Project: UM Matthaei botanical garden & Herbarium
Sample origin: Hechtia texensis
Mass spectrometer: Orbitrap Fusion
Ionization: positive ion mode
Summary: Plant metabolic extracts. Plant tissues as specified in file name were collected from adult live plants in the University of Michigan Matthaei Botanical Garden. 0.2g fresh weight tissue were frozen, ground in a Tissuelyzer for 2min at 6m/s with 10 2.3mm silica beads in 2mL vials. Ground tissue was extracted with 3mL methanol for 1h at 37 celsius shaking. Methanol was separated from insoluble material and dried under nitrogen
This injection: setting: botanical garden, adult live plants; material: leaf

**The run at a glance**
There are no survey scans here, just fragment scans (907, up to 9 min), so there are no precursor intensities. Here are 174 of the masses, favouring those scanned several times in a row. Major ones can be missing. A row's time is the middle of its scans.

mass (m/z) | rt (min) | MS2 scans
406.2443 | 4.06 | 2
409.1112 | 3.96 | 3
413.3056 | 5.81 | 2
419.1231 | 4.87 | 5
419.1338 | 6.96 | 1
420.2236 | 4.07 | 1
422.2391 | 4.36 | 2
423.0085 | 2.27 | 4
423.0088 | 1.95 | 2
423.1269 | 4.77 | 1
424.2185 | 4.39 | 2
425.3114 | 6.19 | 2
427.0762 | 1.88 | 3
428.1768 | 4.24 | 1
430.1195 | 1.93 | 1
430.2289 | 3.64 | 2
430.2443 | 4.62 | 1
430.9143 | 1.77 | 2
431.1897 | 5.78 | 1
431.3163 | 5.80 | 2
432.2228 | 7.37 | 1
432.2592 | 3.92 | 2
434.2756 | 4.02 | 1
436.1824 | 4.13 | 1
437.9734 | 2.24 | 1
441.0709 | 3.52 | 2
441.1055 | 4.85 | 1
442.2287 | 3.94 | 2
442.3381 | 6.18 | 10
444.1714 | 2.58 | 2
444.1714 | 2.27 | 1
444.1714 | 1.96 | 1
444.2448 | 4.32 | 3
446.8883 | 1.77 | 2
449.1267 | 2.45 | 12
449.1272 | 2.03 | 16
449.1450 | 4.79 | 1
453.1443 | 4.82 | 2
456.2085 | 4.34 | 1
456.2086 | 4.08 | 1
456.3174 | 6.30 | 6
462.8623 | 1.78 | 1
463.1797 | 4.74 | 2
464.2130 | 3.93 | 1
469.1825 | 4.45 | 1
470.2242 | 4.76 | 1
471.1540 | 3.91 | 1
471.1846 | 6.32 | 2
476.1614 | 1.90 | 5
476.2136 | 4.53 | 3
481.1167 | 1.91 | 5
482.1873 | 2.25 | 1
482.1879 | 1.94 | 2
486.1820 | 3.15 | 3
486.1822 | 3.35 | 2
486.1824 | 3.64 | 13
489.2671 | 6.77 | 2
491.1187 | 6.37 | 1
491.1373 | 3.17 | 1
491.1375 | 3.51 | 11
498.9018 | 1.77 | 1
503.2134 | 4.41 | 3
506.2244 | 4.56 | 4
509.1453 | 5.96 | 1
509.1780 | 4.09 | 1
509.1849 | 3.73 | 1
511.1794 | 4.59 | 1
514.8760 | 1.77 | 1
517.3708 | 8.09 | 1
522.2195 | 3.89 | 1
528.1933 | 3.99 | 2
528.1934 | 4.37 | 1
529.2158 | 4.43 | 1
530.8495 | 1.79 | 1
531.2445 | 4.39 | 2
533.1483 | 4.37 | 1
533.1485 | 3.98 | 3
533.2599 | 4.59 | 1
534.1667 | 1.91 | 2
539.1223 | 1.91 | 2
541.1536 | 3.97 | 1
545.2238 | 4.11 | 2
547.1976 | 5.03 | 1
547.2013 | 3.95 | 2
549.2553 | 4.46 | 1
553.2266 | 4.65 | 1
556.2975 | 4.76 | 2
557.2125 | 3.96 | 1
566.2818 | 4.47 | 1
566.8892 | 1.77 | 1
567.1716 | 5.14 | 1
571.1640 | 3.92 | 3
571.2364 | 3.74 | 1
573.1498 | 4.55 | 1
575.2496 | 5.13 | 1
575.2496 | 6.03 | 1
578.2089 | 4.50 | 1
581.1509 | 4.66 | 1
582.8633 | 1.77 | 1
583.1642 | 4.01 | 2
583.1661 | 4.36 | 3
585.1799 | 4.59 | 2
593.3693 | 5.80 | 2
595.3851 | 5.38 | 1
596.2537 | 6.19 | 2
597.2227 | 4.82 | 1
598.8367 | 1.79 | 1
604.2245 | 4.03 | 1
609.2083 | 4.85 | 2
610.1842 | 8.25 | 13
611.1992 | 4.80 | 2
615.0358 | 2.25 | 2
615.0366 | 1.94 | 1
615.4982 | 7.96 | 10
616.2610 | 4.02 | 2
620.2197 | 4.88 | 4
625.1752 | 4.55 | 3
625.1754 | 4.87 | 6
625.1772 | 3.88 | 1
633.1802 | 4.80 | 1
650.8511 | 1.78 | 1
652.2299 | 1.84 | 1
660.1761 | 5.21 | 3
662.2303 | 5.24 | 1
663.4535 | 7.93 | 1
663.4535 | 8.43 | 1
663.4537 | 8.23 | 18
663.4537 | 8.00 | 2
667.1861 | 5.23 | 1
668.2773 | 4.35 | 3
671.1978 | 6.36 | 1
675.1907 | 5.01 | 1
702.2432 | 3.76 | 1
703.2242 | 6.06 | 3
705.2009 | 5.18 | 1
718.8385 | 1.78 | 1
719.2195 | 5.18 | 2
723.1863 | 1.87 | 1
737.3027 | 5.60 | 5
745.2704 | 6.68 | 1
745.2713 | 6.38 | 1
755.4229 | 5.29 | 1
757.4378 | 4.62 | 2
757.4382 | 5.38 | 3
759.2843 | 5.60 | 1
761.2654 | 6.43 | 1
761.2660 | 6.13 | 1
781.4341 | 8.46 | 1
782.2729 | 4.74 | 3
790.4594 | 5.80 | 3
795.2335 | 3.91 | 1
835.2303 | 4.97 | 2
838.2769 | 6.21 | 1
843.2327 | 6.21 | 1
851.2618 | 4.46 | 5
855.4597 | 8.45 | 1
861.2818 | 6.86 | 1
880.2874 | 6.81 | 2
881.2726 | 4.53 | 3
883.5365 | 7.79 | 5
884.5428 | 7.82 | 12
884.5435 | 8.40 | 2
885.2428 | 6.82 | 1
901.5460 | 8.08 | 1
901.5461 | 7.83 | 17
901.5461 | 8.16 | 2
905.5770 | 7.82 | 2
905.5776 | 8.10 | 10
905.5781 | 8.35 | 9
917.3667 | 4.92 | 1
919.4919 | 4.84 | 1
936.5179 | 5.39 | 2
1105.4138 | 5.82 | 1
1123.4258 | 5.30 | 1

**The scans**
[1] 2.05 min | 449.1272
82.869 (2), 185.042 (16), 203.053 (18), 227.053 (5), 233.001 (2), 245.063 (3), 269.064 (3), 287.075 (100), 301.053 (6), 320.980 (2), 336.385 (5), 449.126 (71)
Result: Ion C16H26NaO13+, likely [M+Na]+ of C16H26O13; structure open. (p = 0.98).
Peak assignments:
  449.126 C16H26NaO13+ precursor
  301.053 C10H14NaO9+
  287.075 C10H16NaO8+
  227.053 C8H12NaO6+
  203.053 C6H12NaO6+
  185.042 C6H10NaO5+

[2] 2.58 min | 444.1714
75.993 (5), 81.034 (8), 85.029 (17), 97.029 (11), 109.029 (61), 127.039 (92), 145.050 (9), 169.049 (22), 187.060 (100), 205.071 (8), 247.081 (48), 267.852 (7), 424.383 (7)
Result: [M+NH4]+ of C16H26O13; a weak lead is CC(=O)OCC1OC(OC2C(COC(C)=O)OC(O)C(O)C2O)C(O)C(O)C1O or something close to it. (p = 0.51). Class: Organooxygen compounds.
Peak assignments:
  247.081 C10H15O7+
  205.071 C8H13O6+
  187.060 C8H11O5+
  169.049 C8H9O4+
  145.050 C6H9O4+
  127.039 C6H7O3+
  109.029 C6H5O2+
  97.029 C5H5O2+
  85.029 C4H5O2+
  81.034 C5H5O+

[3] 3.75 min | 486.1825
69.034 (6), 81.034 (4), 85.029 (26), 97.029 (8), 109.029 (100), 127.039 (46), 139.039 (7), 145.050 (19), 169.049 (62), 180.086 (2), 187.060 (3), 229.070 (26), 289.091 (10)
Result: Ion C18H32NO14+, likely [M+NH4]+ of C18H28O14; structure open. (p = 0.99).
Peak assignments:
  289.091 C12H17O8+
  229.070 C10H13O6+
  169.049 C8H9O4+
  145.050 C6H9O4+
  139.039 C7H7O3+
  127.039 C6H7O3+
  109.029 C6H5O2+
  97.029 C5H5O2+
  85.029 C4H5O2+
  81.034 C5H5O+
  69.034 C4H5O+

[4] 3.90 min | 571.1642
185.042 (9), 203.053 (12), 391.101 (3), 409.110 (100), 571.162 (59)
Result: Likely Sibiricose A6, COc1cc(C=CC(=O)OC2C(O)C(CO)OC2(CO)OC2OC(CO)C(O)C(O)C2O)cc(OC)c1O or a close isomer (C23H32O15, [M+Na]+). (p = 0.79).
Peak assignments:
  571.162 C23H32NaO15+ precursor
  409.110 C17H22NaO10+
  203.053 C6H12NaO6+
  185.042 C6H10NaO5+

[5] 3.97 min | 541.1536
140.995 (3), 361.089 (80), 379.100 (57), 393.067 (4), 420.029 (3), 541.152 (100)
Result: [M+Na]+ of C22H30O14; a weak lead is Sibiricose A5, COc1cc(C=CC(=O)OC2C(O)C(CO)OC2(CO)OC2OC(CO)C(O)C(O)C2O)ccc1O or something close to it. (p = 0.53).
Ranked candidates for C22H30O14 [M+Na]+:
  Sibiricose A5, COc1cc(C=CC(=O)OC2C(O)C(CO)OC2(CO)OC2OC(CO)C(O)C(O)C2O)ccc1O, p=0.38
  Arillatose B, COc1cc(C=CC(=O)OCC2OC(OC3(CO)OC(CO)C(O)C3O)C(O)C(O)C2O)ccc1O, p=0.07
  not listed, p=0.55
Peak assignments:
  541.152 C22H30NaO14+ precursor
  393.067 C14H17O13+
  379.100 C16H20NaO9+
  361.089 C16H18NaO8+

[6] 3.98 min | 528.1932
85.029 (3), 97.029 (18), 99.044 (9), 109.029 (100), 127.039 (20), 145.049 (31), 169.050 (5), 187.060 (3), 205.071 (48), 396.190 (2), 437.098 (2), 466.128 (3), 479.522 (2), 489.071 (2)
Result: [M+NH4]+ of C20H30O15; a weak lead is CC(=O)OCC1OC(OC2(COC(C)=O)OC(CO)C(O)C2O)C(OC(C)=O)C(OC(C)=O)C1O or something close to it. (p = 0.51). Class: Carboxylic acids and derivatives.
Ranked candidates for C20H30O15 [M+NH4]+:
  CC(=O)OCC1OC(OC2(COC(C)=O)OC(CO)C(O)C2O)C(OC(C)=O)C(OC(C)=O)C1O, p=0.22
  CC(=O)OC1C(OC2(CO)OC(CO)C(OC(C)=O)C2OC(C)=O)OC(CO)C(O)C1OC(C)=O, p=0.05
  CC(=O)OCC1OC(OC2OC(COC(C)=O)C(OC(C)=O)C(OC(C)=O)C2O)C(O)C(O)C1O, p=0.04
  not listed, p=0.69
Peak assignments:
  205.071 C8H13O6+
  169.050 C8H9O4+
  145.049 C6H9O4+
  127.039 C6H7O3+
  109.029 C6H5O2+
  99.044 C5H7O2+
  97.029 C5H5O2+

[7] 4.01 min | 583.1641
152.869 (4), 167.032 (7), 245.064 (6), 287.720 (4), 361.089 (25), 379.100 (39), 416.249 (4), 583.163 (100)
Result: [M+Na]+ of C24H32O15; a weak lead is COc1cc(C=CC(=O)OC2C(O)C(CO)OC2(CO)OC2OC(COC(C)=O)C(O)C(O)C2O)ccc1O or something close to it. (p = 0.52). Class: Cinnamic acids and derivatives.
Ranked candidates for C24H32O15 [M+Na]+:
  COc1cc(C=CC(=O)OC2C(O)C(CO)OC2(CO)OC2OC(COC(C)=O)C(O)C(O)C2O)ccc1O, p=0.18
  COc1cc(C=CC(=O)OCC2OC(CO)(OC3OC(COC(C)=O)C(O)C(O)C3O)C(O)C2O)ccc1O, p=0.09
  COc1cc(C=CC(=O)OC2C(O)C(CO)OC2(CO)OC2OC(CO)C(O)C(O)C2OC(C)=O)ccc1O (in silico), p=0.06
  not listed, p=0.67
Peak assignments:
  583.163 C24H32NaO15+ precursor
  379.100 C16H20NaO9+
  361.089 C16H18NaO8+
  245.064 C8H14NaO7+
  167.032 C6H8NaO4+

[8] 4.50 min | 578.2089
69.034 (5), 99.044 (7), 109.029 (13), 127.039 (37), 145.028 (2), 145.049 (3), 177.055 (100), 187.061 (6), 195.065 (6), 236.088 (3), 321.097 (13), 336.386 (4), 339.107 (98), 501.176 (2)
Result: [M+NH4]+ of C24H32O15; a weak lead is COc1cc(C=CC(=O)OCC2OC(CO)(OC3OC(COC(C)=O)C(O)C(O)C3O)C(O)C2O)ccc1O or something close to it. (p = 0.53). Class: Cinnamic acids and derivatives.
Ranked candidates for C24H32O15 [M+NH4]+:
  COc1cc(C=CC(=O)OCC2OC(CO)(OC3OC(COC(C)=O)C(O)C(O)C3O)C(O)C2O)ccc1O, p=0.23
  not listed, p=0.77
Peak assignments:
  339.107 C16H19O8+
  321.097 C16H17O7+
  195.065 C10H11O4+
  187.061 C8H11O5+
  177.055 C10H9O3+
  127.039 C6H7O3+
  109.029 C6H5O2+
  99.044 C5H7O2+
  69.034 C4H5O+

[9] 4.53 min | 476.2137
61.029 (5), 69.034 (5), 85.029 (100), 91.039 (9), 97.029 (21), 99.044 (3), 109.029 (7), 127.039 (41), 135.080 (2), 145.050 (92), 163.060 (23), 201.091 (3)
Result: Neutral formula C21H30O11 ([M+NH4]+); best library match 2-(hydroxymethyl)-6-[[3,4,5-trihydroxy-6-(4-prop-2-enylphenoxy)oxan-2-yl]methoxy]oxane-3,4,5-triol, SMILES C=CCc1ccc(OC2OC(COC3OC(CO)C(O)C(O)C3O)C(O)C(O)C2O)cc1. Regioisomers cannot be ruled out by MS2.
Peak assignments:
  201.091 C13H13O2+
  163.060 C6H11O5+
  145.050 C6H9O4+
  135.080 C9H11O+
  127.039 C6H7O3+
  109.029 C6H5O2+
  99.044 C5H7O2+
  97.029 C5H5O2+
  91.039 C3H7O3+
  85.029 C4H5O2+
  69.034 C4H5O+
  61.029 C2H5O2+

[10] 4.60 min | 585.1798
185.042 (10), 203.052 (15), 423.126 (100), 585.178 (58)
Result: Likely Glomeratose A, COc1cc(C=CC(=O)OC2C(O)C(CO)OC2(CO)OC2OC(CO)C(O)C(O)C2O)cc(OC)c1OC or a close isomer (C24H34O15, [M+Na]+). (p = 0.72).
Ranked candidates for C24H34O15 [M+Na]+:
  Glomeratose A, COc1cc(C=CC(=O)OC2C(O)C(CO)OC2(CO)OC2OC(CO)C(O)C(O)C2O)cc(OC)c1OC, p=0.23
  COc1cc(C=CC(=O)OCC2OC(OC3(CO)OC(CO)C(O)C3O)C(O)C(O)C2O)cc(OC)c1OC, p=0.03
  not listed, p=0.74
Peak assignments:
  585.178 C24H34NaO15+ precursor
  423.126 C18H24NaO10+
  203.052 C6H12NaO6+
  185.042 C6H10NaO5+

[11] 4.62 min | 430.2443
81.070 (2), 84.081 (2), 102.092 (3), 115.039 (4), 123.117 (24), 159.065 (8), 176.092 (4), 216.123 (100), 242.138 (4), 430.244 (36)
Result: Likely COC(=O)CCC(=O)OCCN1C(C)(C)CC(OC(=O)CCC(=O)OC)CC1(C)C (C21H35NO8, [M+H]+). (p = 0.77). Class: Carboxylic acids and derivatives.
Ranked candidates for C21H35NO8 [M+H]+:
  COC(=O)CCC(=O)OCCN1C(C)(C)CC(OC(=O)CCC(=O)OC)CC1(C)C, p=0.77
  not listed, p=0.23
Peak assignments:
  430.244 C21H36NO8+ precursor
  216.123 C10H18NO4+
  159.065 C7H11O4+
  123.117 C9H15+

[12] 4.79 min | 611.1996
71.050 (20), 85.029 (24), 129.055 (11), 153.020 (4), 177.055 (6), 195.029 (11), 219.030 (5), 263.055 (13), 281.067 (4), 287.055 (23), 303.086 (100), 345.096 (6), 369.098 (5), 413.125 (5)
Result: Neutral formula C28H34O15 ([M+H]+); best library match Neohesperidin, SMILES COc1ccc(C2CC(=O)c3c(O)cc(OC4OC(CO)C(O)C(O)C4OC4OC(C)C(O)C(O)C4O)cc3O2)cc1O. Alternative with the same formula: Hesperidin (COc1ccc(C2CC(=O)c3c(O)cc(OC4OC(COC5OC(C)C(O)C(O)C5O)C(O)C(O)C4O)cc3O2)cc1O).
Peak assignments:
  413.125 C22H21O8+
  369.098 C20H17O7+
  345.096 C18H17O7+
  303.086 C16H15O6+
  281.067 C13H13O7+
  263.055 C13H11O6+
  219.030 C11H7O5+
  195.029 C9H7O5+
  177.055 C10H9O3+
  129.055 C6H9O3+
  85.029 C4H5O2+
  71.050 C4H7O+

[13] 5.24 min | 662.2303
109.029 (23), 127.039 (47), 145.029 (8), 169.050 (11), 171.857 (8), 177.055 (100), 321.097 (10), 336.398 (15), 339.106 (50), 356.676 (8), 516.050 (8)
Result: [M+NH4]+ of C28H36O17; a weak lead is COc1cc(C=CC(=O)OC2C(O)C(CO)OC2(COC(C)=O)OC2OC(COC(C)=O)C(O)C(O)C2OC(C)=O)ccc1O or something close to it. (p = 0.52). Class: Carboxylic acids and derivatives.
Peak assignments:
  339.106 C16H19O8+
  321.097 C16H17O7+
  177.055 C10H9O3+
  169.050 C8H9O4+
  145.029 C9H5O2+
  127.039 C6H7O3+
  109.029 C6H5O2+

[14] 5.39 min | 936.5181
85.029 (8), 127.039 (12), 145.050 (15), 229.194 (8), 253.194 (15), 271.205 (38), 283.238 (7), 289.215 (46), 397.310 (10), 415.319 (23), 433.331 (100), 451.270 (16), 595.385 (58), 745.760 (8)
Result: [M+NH4]+ of C45H74O19; a weak lead is CC1CCC2(OC1)OC1CC3C4CCC5CC(OC6OC(CO)C(OC7OC(CO)C(O)C(O)C7OC7OC(CO)C(O)C(O)C7O)C(O)C6O)C(O)CC5(C)C4CCC3(C)C1C2C or something close to it. (p = 0.52). Class: Steroids and steroid derivatives.
Peak assignments:
  595.385 C33H55O9+
  451.270 C25H39O7+
  433.331 C27H45O4+
  415.319 C27H43O3+
  397.310 C27H41O2+
  289.215 C19H29O2+
  271.205 C19H27O+
  253.194 C19H25+
  229.194 C17H25+
  145.050 C6H9O4+
  127.039 C6H7O3+
  85.029 C4H5O2+

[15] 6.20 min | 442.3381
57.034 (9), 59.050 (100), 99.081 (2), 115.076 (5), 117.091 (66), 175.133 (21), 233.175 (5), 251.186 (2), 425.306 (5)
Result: Likely PPG (7), CC(O)COC(C)COC(C)COC(C)COC(C)COC(C)COC(C)CO (C21H44O8, [M+NH4]+). (p = 0.86). Class: Organooxygen compounds.
Ranked candidates for C21H44O8 [M+NH4]+:
  PPG (7), CC(O)COC(C)COC(C)COC(C)COC(C)COC(C)COC(C)CO, p=0.86
  CC(O)COCC(C)OCC(C)OCC(C)OCC(C)OCC(C)OCC(C)O, p=0.03
  not listed, p=0.11
Peak assignments:
  233.175 C12H25O4+
  175.133 C9H19O3+
  117.091 C6H13O2+
  115.076 C6H11O2+
  59.050 C3H7O+
  57.034 C3H5O+

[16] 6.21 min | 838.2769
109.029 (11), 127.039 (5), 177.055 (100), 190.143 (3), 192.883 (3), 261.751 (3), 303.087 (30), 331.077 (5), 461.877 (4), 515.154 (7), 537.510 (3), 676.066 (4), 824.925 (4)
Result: Smiglaside C (Not validated), COc1cc(C=CC(=O)OCC2OC(CO)(OC3OC(COC(C)=O)C(OC(C)=O)C(O)C3OC(C)=O)C(OC(=O)C=Cc3ccc(O)c(OC)c3)C2O)ccc1O or a close isomer (C38H44O20, [M+NH4]+). (p = 0.97).
Ranked candidates for C38H44O20 [M+NH4]+:
  Smiglaside C (Not validated), COc1cc(C=CC(=O)OCC2OC(CO)(OC3OC(COC(C)=O)C(OC(C)=O)C(O)C3OC(C)=O)C(OC(=O)C=Cc3ccc(O)c(OC)c3)C2O)ccc1O, p=0.35
  COc1cc(C=CC(=O)OCC2OC(COC(C)=O)(OC3OC(COC(C)=O)C(O)C(O)C3O)C(OC(=O)C=Cc3ccc(O)c(OC)c3)C2OC(C)=O)ccc1O, p=0.03
  not listed, p=0.62
Peak assignments:
  515.154 C26H27O11+
  303.087 C16H15O6+
  177.055 C10H9O3+
  127.039 C6H7O3+
  109.029 C6H5O2+

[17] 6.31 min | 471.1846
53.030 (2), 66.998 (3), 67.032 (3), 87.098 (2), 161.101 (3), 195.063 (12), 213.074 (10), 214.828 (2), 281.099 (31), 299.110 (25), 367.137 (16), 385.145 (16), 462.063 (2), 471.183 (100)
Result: Likely CC(O)CC(=O)OC(C)CC(=O)OC(C)CC(=O)OC(C)CC(=O)OC(C)CC(=O)O (C20H32O11, [M+Na]+). (p = 0.77). Class: Carboxylic acids and derivatives.
Ranked candidates for C20H32O11 [M+Na]+:
  CC(O)CC(=O)OC(C)CC(=O)OC(C)CC(=O)OC(C)CC(=O)OC(C)CC(=O)O, p=0.77
  not listed, p=0.23
Peak assignments:
  471.183 C20H32NaO11+ precursor
  385.145 C16H26NaO9+ (C4H6O2 lost)
  367.137 C16H24NaO8+
  299.110 C12H20NaO7+
  281.099 C12H18NaO6+
  213.074 C8H14NaO5+
  195.063 C8H12NaO4+

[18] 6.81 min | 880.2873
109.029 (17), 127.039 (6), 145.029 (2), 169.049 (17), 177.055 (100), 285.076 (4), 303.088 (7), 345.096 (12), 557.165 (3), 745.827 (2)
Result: [M+NH4]+ of C40H46O21; a weak lead is COc1cc(C=CC(=O)OCC2OC(COC(C)=O)(OC3OC(COC(C)=O)C(O)C(OC(C)=O)C3OC(C)=O)C(OC(=O)C=Cc3ccc(O)c(OC)c3)C2O)ccc1O or something close to it. (p = 0.53). Class: Carboxylic acids and derivatives.
Peak assignments:
  345.096 C18H17O7+
  303.088 C16H15O6+
  177.055 C10H9O3+
  169.049 C8H9O4+
  127.039 C6H7O3+
  109.029 C6H5O2+

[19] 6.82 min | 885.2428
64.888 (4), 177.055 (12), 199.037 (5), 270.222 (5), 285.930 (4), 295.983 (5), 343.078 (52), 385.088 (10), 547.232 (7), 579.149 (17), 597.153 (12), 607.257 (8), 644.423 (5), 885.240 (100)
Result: Comes out with scan 18, and together they fit one molecule, C40H46O21, as [M+NH4]+ there and [M+Na]+ here. Without that clue: COc1cc(C=CC(=O)OCC2OC(COC(C)=O)(OC3OC(COC(C)=O)C(OC(C)=O)C(O)C3OC(C)=O)C(OC(=O)C=Cc3ccc(O)c(OC)c3)C2O)ccc1O or a close isomer (C40H46O21, [M+Na]+). (p = 0.92).
Ranked candidates for C40H46O21 [M+Na]+:
  COc1cc(C=CC(=O)OCC2OC(COC(C)=O)(OC3OC(COC(C)=O)C(OC(C)=O)C(O)C3OC(C)=O)C(OC(=O)C=Cc3ccc(O)c(OC)c3)C2O)ccc1O, p=0.17
  COc1cc(C=CC(=O)OCC2OC(COC(C)=O)(OC3OC(COC(C)=O)C(O)C(OC(C)=O)C3OC(C)=O)C(OC(=O)C=Cc3ccc(O)c(OC)c3)C2O)ccc1O, p=0.10
  COc1cc(C=CC(=O)OCC2OC(COC(C)=O)(OC3OC(COC(C)=O)C(OC(C)=O)C(OC(C)=O)C3O)C(OC(=O)C=Cc3ccc(O)c(OC)c3)C2O)ccc1O, p=0.06
  COc1cc(C=CC(=O)OCC2OC(CO)(OC3OC(COC(C)=O)C(OC(C)=O)C(O)C3OC(C)=O)C(OC(=O)C=Cc3ccc(OC(C)=O)c(OC)c3)C2O)ccc1O (in silico), p=0.04
  not listed, p=0.63
Peak assignments:
  885.240 C40H46NaO21+ precursor
  597.153 C19H33O21+
  343.078 C16H16NaO7+
  199.037 C10H8NaO3+
  177.055 C10H9O3+

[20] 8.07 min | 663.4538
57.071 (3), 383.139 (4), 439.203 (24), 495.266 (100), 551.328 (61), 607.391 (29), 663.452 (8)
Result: Tris(2,4-di-tert-butylphenyl)phosphate, C42H63O4P, [M+H]+, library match (level 2). SMILES CC(C)(C)c1ccc(OP(=O)(Oc2ccc(C(C)(C)C)cc2C(C)(C)C)Oc2ccc(C(C)(C)C)cc2C(C)(C)C)c(C(C)(C)C)c1. Compound class: Organic acids and derivatives > Organic phosphoric acids and derivatives.
Peak assignments:
  663.452 C42H64O4P+ precursor
  607.391 C38H56O4P+ (C4H8 lost)
  551.328 C34H48O4P+
  495.266 C30H40O4P+
  439.203 C26H32O4P+
  383.139 C22H24O4P+

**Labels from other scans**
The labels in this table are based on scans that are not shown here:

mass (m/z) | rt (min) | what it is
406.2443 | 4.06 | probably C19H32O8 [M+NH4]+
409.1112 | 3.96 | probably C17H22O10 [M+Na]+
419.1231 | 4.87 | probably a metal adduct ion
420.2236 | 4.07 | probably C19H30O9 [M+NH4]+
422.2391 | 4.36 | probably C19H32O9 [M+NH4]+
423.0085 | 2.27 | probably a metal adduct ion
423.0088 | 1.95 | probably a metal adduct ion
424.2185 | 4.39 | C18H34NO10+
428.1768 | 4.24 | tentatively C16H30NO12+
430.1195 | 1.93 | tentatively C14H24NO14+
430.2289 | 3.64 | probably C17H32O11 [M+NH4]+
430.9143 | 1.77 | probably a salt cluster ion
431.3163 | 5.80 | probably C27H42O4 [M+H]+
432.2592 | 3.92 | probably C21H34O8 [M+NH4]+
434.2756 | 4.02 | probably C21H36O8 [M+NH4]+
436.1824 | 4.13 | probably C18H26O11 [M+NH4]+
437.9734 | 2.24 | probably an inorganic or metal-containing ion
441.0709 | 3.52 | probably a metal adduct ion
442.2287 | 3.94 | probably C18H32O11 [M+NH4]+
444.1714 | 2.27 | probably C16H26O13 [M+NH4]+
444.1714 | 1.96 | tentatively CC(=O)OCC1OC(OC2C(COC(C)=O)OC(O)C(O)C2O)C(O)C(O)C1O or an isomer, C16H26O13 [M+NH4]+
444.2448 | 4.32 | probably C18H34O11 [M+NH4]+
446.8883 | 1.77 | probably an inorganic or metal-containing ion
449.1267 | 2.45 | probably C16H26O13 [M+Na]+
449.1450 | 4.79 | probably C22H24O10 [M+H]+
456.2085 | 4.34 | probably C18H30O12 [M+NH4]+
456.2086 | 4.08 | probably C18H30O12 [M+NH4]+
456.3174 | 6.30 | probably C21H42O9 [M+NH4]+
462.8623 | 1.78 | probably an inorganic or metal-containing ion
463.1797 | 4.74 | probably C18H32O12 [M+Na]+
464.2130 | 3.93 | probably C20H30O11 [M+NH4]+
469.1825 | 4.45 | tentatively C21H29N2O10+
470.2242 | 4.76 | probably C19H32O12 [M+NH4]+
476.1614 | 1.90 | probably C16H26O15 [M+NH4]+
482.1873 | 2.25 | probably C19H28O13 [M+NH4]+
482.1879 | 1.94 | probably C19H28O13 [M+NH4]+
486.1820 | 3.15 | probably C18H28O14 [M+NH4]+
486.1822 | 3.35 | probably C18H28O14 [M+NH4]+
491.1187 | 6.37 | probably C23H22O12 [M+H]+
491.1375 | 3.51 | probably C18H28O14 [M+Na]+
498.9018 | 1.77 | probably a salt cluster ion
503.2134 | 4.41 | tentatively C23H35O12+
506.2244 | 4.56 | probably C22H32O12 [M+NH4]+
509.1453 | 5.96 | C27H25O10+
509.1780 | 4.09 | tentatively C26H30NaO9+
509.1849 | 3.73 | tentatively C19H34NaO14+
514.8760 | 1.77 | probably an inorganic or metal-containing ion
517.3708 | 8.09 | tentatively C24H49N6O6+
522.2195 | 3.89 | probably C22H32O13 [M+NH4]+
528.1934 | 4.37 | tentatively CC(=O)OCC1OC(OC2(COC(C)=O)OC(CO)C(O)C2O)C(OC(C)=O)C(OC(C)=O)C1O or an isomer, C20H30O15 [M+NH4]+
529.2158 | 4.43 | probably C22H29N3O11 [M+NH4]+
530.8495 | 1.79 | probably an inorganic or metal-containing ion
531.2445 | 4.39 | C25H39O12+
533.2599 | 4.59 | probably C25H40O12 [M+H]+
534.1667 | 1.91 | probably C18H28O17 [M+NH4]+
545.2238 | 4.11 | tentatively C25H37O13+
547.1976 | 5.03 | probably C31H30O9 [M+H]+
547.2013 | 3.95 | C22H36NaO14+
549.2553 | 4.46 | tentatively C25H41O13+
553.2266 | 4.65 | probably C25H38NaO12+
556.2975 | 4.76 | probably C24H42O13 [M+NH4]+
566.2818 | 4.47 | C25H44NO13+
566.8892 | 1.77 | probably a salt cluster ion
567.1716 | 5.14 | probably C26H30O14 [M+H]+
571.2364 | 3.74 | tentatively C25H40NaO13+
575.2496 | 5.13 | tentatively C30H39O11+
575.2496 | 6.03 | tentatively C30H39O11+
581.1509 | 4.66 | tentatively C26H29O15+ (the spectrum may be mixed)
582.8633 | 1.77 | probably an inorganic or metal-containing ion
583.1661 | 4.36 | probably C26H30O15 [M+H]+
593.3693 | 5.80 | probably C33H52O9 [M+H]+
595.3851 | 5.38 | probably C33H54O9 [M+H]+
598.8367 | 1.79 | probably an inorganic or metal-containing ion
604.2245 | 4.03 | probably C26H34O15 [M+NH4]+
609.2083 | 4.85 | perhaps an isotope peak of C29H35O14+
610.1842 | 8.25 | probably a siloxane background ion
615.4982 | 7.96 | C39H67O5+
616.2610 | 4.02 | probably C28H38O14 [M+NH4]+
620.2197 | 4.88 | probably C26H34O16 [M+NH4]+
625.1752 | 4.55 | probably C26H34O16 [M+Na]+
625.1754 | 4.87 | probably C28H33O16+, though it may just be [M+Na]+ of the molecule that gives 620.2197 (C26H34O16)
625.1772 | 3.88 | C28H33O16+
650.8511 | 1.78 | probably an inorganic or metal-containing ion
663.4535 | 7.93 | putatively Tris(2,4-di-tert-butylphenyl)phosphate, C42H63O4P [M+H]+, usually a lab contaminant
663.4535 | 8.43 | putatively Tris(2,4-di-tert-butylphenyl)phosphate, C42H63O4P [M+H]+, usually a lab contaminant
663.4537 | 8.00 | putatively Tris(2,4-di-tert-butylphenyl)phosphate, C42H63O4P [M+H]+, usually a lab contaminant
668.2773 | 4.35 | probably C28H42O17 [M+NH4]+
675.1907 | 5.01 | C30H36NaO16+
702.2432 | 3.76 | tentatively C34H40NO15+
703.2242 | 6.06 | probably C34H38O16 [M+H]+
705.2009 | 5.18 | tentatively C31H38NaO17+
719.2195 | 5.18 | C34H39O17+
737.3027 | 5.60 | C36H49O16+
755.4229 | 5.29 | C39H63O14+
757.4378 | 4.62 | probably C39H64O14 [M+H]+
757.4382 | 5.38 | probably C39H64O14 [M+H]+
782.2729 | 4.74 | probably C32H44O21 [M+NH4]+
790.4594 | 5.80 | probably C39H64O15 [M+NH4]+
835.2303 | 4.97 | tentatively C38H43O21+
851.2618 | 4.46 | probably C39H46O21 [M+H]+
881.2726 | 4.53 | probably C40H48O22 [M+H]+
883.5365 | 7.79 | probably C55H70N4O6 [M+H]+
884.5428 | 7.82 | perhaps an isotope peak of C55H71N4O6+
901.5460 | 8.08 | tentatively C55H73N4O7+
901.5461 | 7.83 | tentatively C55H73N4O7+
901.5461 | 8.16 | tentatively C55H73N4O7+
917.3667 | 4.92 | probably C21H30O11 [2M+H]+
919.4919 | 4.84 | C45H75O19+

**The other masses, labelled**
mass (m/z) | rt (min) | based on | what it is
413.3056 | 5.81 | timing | probably [M+H-H2O]+ of the molecule that gives 431.3163 (C27H42O4)
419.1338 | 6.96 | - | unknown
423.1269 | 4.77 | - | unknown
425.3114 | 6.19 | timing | probably [M+H]+ of the molecule that gives 442.3381 (likely PPG (7)), usually a lab contaminant
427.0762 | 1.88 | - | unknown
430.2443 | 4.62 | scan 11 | likely COC(=O)CCC(=O)OCCN1C(C)(C)CC(OC(=O)CCC(=O)OC)CC1(C)C, C21H35NO8 [M+H]+, usually a lab contaminant
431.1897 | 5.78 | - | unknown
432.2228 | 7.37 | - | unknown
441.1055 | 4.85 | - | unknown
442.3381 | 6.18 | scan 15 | likely PPG (7), C21H44O8 [M+NH4]+, usually a lab contaminant
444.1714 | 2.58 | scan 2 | tentatively CC(=O)OCC1OC(OC2C(COC(C)=O)OC(O)C(O)C2O)C(O)C(O)C1O or an isomer, C16H26O13 [M+NH4]+
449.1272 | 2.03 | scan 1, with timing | probably [M+Na]+ of the molecule that gives 444.1714 (C16H26O13)
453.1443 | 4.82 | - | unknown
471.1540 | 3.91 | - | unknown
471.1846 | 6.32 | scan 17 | likely CC(O)CC(=O)OC(C)CC(=O)OC(C)CC(=O)OC(C)CC(=O)OC(C)CC(=O)O, C20H32O11 [M+Na]+
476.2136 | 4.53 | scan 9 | putatively 2-(hydroxymethyl)-6-[[3,4,5-trihydroxy-6-(4-prop-2-enylphenoxy)oxan-2-yl]methoxy]oxane-3,4,5-triol or an isomer, C21H30O11 [M+NH4]+
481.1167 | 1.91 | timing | probably [M+Na]+ of the molecule that gives 476.1614 (C16H26O15)
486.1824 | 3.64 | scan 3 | probably C18H28O14 [M+NH4]+
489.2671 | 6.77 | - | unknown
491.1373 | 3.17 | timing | probably [M+Na]+ of the molecule that gives 486.1820 (C18H28O14)
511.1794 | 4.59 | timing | probably [M+Na]+ of the molecule that gives 506.2244 (C22H32O12)
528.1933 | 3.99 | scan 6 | tentatively CC(=O)OCC1OC(OC2(COC(C)=O)OC(CO)C(O)C2O)C(OC(C)=O)C(OC(C)=O)C1O or an isomer, C20H30O15 [M+NH4]+
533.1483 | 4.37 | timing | probably [M+Na]+ of the molecule that gives 528.1934 (C20H30O15)
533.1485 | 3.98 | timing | probably [M+Na]+ of the molecule that gives 528.1933 (C20H30O15)
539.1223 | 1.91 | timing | probably [M+Na]+ of the molecule that gives 534.1667 (C18H28O17)
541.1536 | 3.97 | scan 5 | tentatively Sibiricose A5 or an isomer, C22H30O14 [M+Na]+
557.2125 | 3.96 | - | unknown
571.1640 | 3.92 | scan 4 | likely Sibiricose A6 or an isomer, C23H32O15 [M+Na]+
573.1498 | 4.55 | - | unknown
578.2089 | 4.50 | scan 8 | tentatively COc1cc(C=CC(=O)OCC2OC(CO)(OC3OC(COC(C)=O)C(O)C(O)C3O)C(O)C2O)ccc1O or an isomer, C24H32O15 [M+NH4]+
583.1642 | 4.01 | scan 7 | tentatively COc1cc(C=CC(=O)OC2C(O)C(CO)OC2(CO)OC2OC(COC(C)=O)C(O)C(O)C2O)ccc1O or an isomer, C24H32O15 [M+Na]+
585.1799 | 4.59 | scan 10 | likely Glomeratose A or an isomer, C24H34O15 [M+Na]+
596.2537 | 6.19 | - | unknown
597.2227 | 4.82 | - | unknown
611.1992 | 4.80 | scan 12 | putatively Neohesperidin or an isomer, C28H34O15 [M+H]+
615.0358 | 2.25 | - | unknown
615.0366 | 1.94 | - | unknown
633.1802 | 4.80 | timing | probably [M+Na]+ of the molecule that gives 611.1992 (putatively Neohesperidin or an isomer)
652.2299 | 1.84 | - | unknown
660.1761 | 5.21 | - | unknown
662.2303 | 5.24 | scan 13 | tentatively COc1cc(C=CC(=O)OC2C(O)C(CO)OC2(COC(C)=O)OC2OC(COC(C)=O)C(O)C(O)C2OC(C)=O)ccc1O or an isomer, C28H36O17 [M+NH4]+
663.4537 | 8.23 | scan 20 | putatively Tris(2,4-di-tert-butylphenyl)phosphate, C42H63O4P [M+H]+, usually a lab contaminant
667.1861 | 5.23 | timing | probably [M+Na]+ of the molecule that gives 662.2303 (C28H36O17)
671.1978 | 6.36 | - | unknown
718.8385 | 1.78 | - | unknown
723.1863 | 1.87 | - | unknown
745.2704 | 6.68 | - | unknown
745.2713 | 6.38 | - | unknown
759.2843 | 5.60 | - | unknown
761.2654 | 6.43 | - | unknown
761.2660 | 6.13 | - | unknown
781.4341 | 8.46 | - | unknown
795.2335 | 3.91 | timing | probably [2M+Na]+ of the molecule that gives 409.1112 (C17H22O10)
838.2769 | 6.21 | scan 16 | Smiglaside C (Not validated) or an isomer, C38H44O20 [M+NH4]+
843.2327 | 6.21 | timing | probably [M+Na]+ of the molecule that gives 838.2769 (Smiglaside C (Not validated) or an isomer)
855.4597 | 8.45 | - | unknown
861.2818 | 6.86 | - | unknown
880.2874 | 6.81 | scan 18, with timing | tentatively COc1cc(C=CC(=O)OCC2OC(COC(C)=O)(OC3OC(COC(C)=O)C(O)C(OC(C)=O)C3OC(C)=O)C(OC(=O)C=Cc3ccc(O)c(OC)c3)C2O)ccc1O or an isomer, C40H46O21 [M+NH4]+, though it may just be [M+NH4]+ of the molecule that gives 885.2428 (C40H46O21)
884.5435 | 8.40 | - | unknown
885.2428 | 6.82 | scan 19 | COc1cc(C=CC(=O)OCC2OC(COC(C)=O)(OC3OC(COC(C)=O)C(OC(C)=O)C(O)C3OC(C)=O)C(OC(=O)C=Cc3ccc(O)c(OC)c3)C2O)ccc1O or an isomer, C40H46O21 [M+Na]+
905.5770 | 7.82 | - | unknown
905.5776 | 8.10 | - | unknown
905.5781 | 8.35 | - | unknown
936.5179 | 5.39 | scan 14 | tentatively CC1CCC2(OC1)OC1CC3C4CCC5CC(OC6OC(CO)C(OC7OC(CO)C(O)C(O)C7OC7OC(CO)C(O)C(O)C7O)C(O)C6O)C(O)CC5(C)C4CCC3(C)C1C2C or an isomer, C45H74O19 [M+NH4]+
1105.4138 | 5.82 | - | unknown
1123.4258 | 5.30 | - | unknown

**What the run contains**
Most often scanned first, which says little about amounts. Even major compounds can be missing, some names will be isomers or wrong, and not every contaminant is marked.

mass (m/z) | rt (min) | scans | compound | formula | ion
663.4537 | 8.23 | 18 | putatively Tris(2,4-di-tert-butylphenyl)phosphate, usually a lab contaminant | C42H63O4P | [M+H]+
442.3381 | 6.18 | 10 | likely PPG (7), usually a lab contaminant | C21H44O8 | [M+NH4]+
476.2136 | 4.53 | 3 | putatively 2-(hydroxymethyl)-6-[[3,4,5-trihydroxy-6-(4-prop-2-enylphenoxy)oxan-2-yl]methoxy]oxane-3,4,5-triol or an isomer | C21H30O11 | [M+NH4]+
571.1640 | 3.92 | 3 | likely Sibiricose A6 or an isomer | C23H32O15 | [M+Na]+
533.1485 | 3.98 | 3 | tentatively CC(=O)OCC1OC(OC2(COC(C)=O)OC(CO)C(O)C2O)C(OC(C)=O)C(OC(C)=O)C1O or an isomer | C20H30O15 | probably [M+Na]+
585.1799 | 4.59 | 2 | likely Glomeratose A or an isomer | C24H34O15 | [M+Na]+
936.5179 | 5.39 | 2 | tentatively CC1CCC2(OC1)OC1CC3C4CCC5CC(OC6OC(CO)C(OC7OC(CO)C(O)C(O)C7OC7OC(CO)C(O)C(O)C7O)C(O)C6O)C(O)CC5(C)C4CCC3(C)C1C2C or an isomer | C45H74O19 | [M+NH4]+
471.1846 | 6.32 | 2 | likely CC(O)CC(=O)OC(C)CC(=O)OC(C)CC(=O)OC(C)CC(=O)OC(C)CC(=O)O | C20H32O11 | [M+Na]+
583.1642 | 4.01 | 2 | tentatively COc1cc(C=CC(=O)OC2C(O)C(CO)OC2(CO)OC2OC(COC(C)=O)C(O)C(O)C2O)ccc1O or an isomer | C24H32O15 | [M+Na]+
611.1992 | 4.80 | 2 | putatively Neohesperidin or an isomer | C28H34O15 | [M+H]+
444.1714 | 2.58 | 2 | tentatively CC(=O)OCC1OC(OC2C(COC(C)=O)OC(O)C(O)C2O)C(O)C(O)C1O or an isomer | C16H26O13 | [M+NH4]+
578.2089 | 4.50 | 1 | tentatively COc1cc(C=CC(=O)OCC2OC(CO)(OC3OC(COC(C)=O)C(O)C(O)C3O)C(O)C2O)ccc1O or an isomer | C24H32O15 | [M+NH4]+
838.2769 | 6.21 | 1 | Smiglaside C (Not validated) or an isomer | C38H44O20 | [M+NH4]+
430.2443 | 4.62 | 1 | likely COC(=O)CCC(=O)OCCN1C(C)(C)CC(OC(=O)CCC(=O)OC)CC1(C)C, usually a lab contaminant | C21H35NO8 | [M+H]+
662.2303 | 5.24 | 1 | tentatively COc1cc(C=CC(=O)OC2C(O)C(CO)OC2(COC(C)=O)OC2OC(COC(C)=O)C(O)C(O)C2OC(C)=O)ccc1O or an isomer | C28H36O17 | [M+NH4]+
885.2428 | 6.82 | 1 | COc1cc(C=CC(=O)OCC2OC(COC(C)=O)(OC3OC(COC(C)=O)C(OC(C)=O)C(O)C3OC(C)=O)C(OC(=O)C=Cc3ccc(O)c(OC)c3)C2O)ccc1O or an isomer | C40H46O21 | [M+Na]+
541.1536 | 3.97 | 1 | tentatively Sibiricose A5 or an isomer | C22H30O14 | [M+Na]+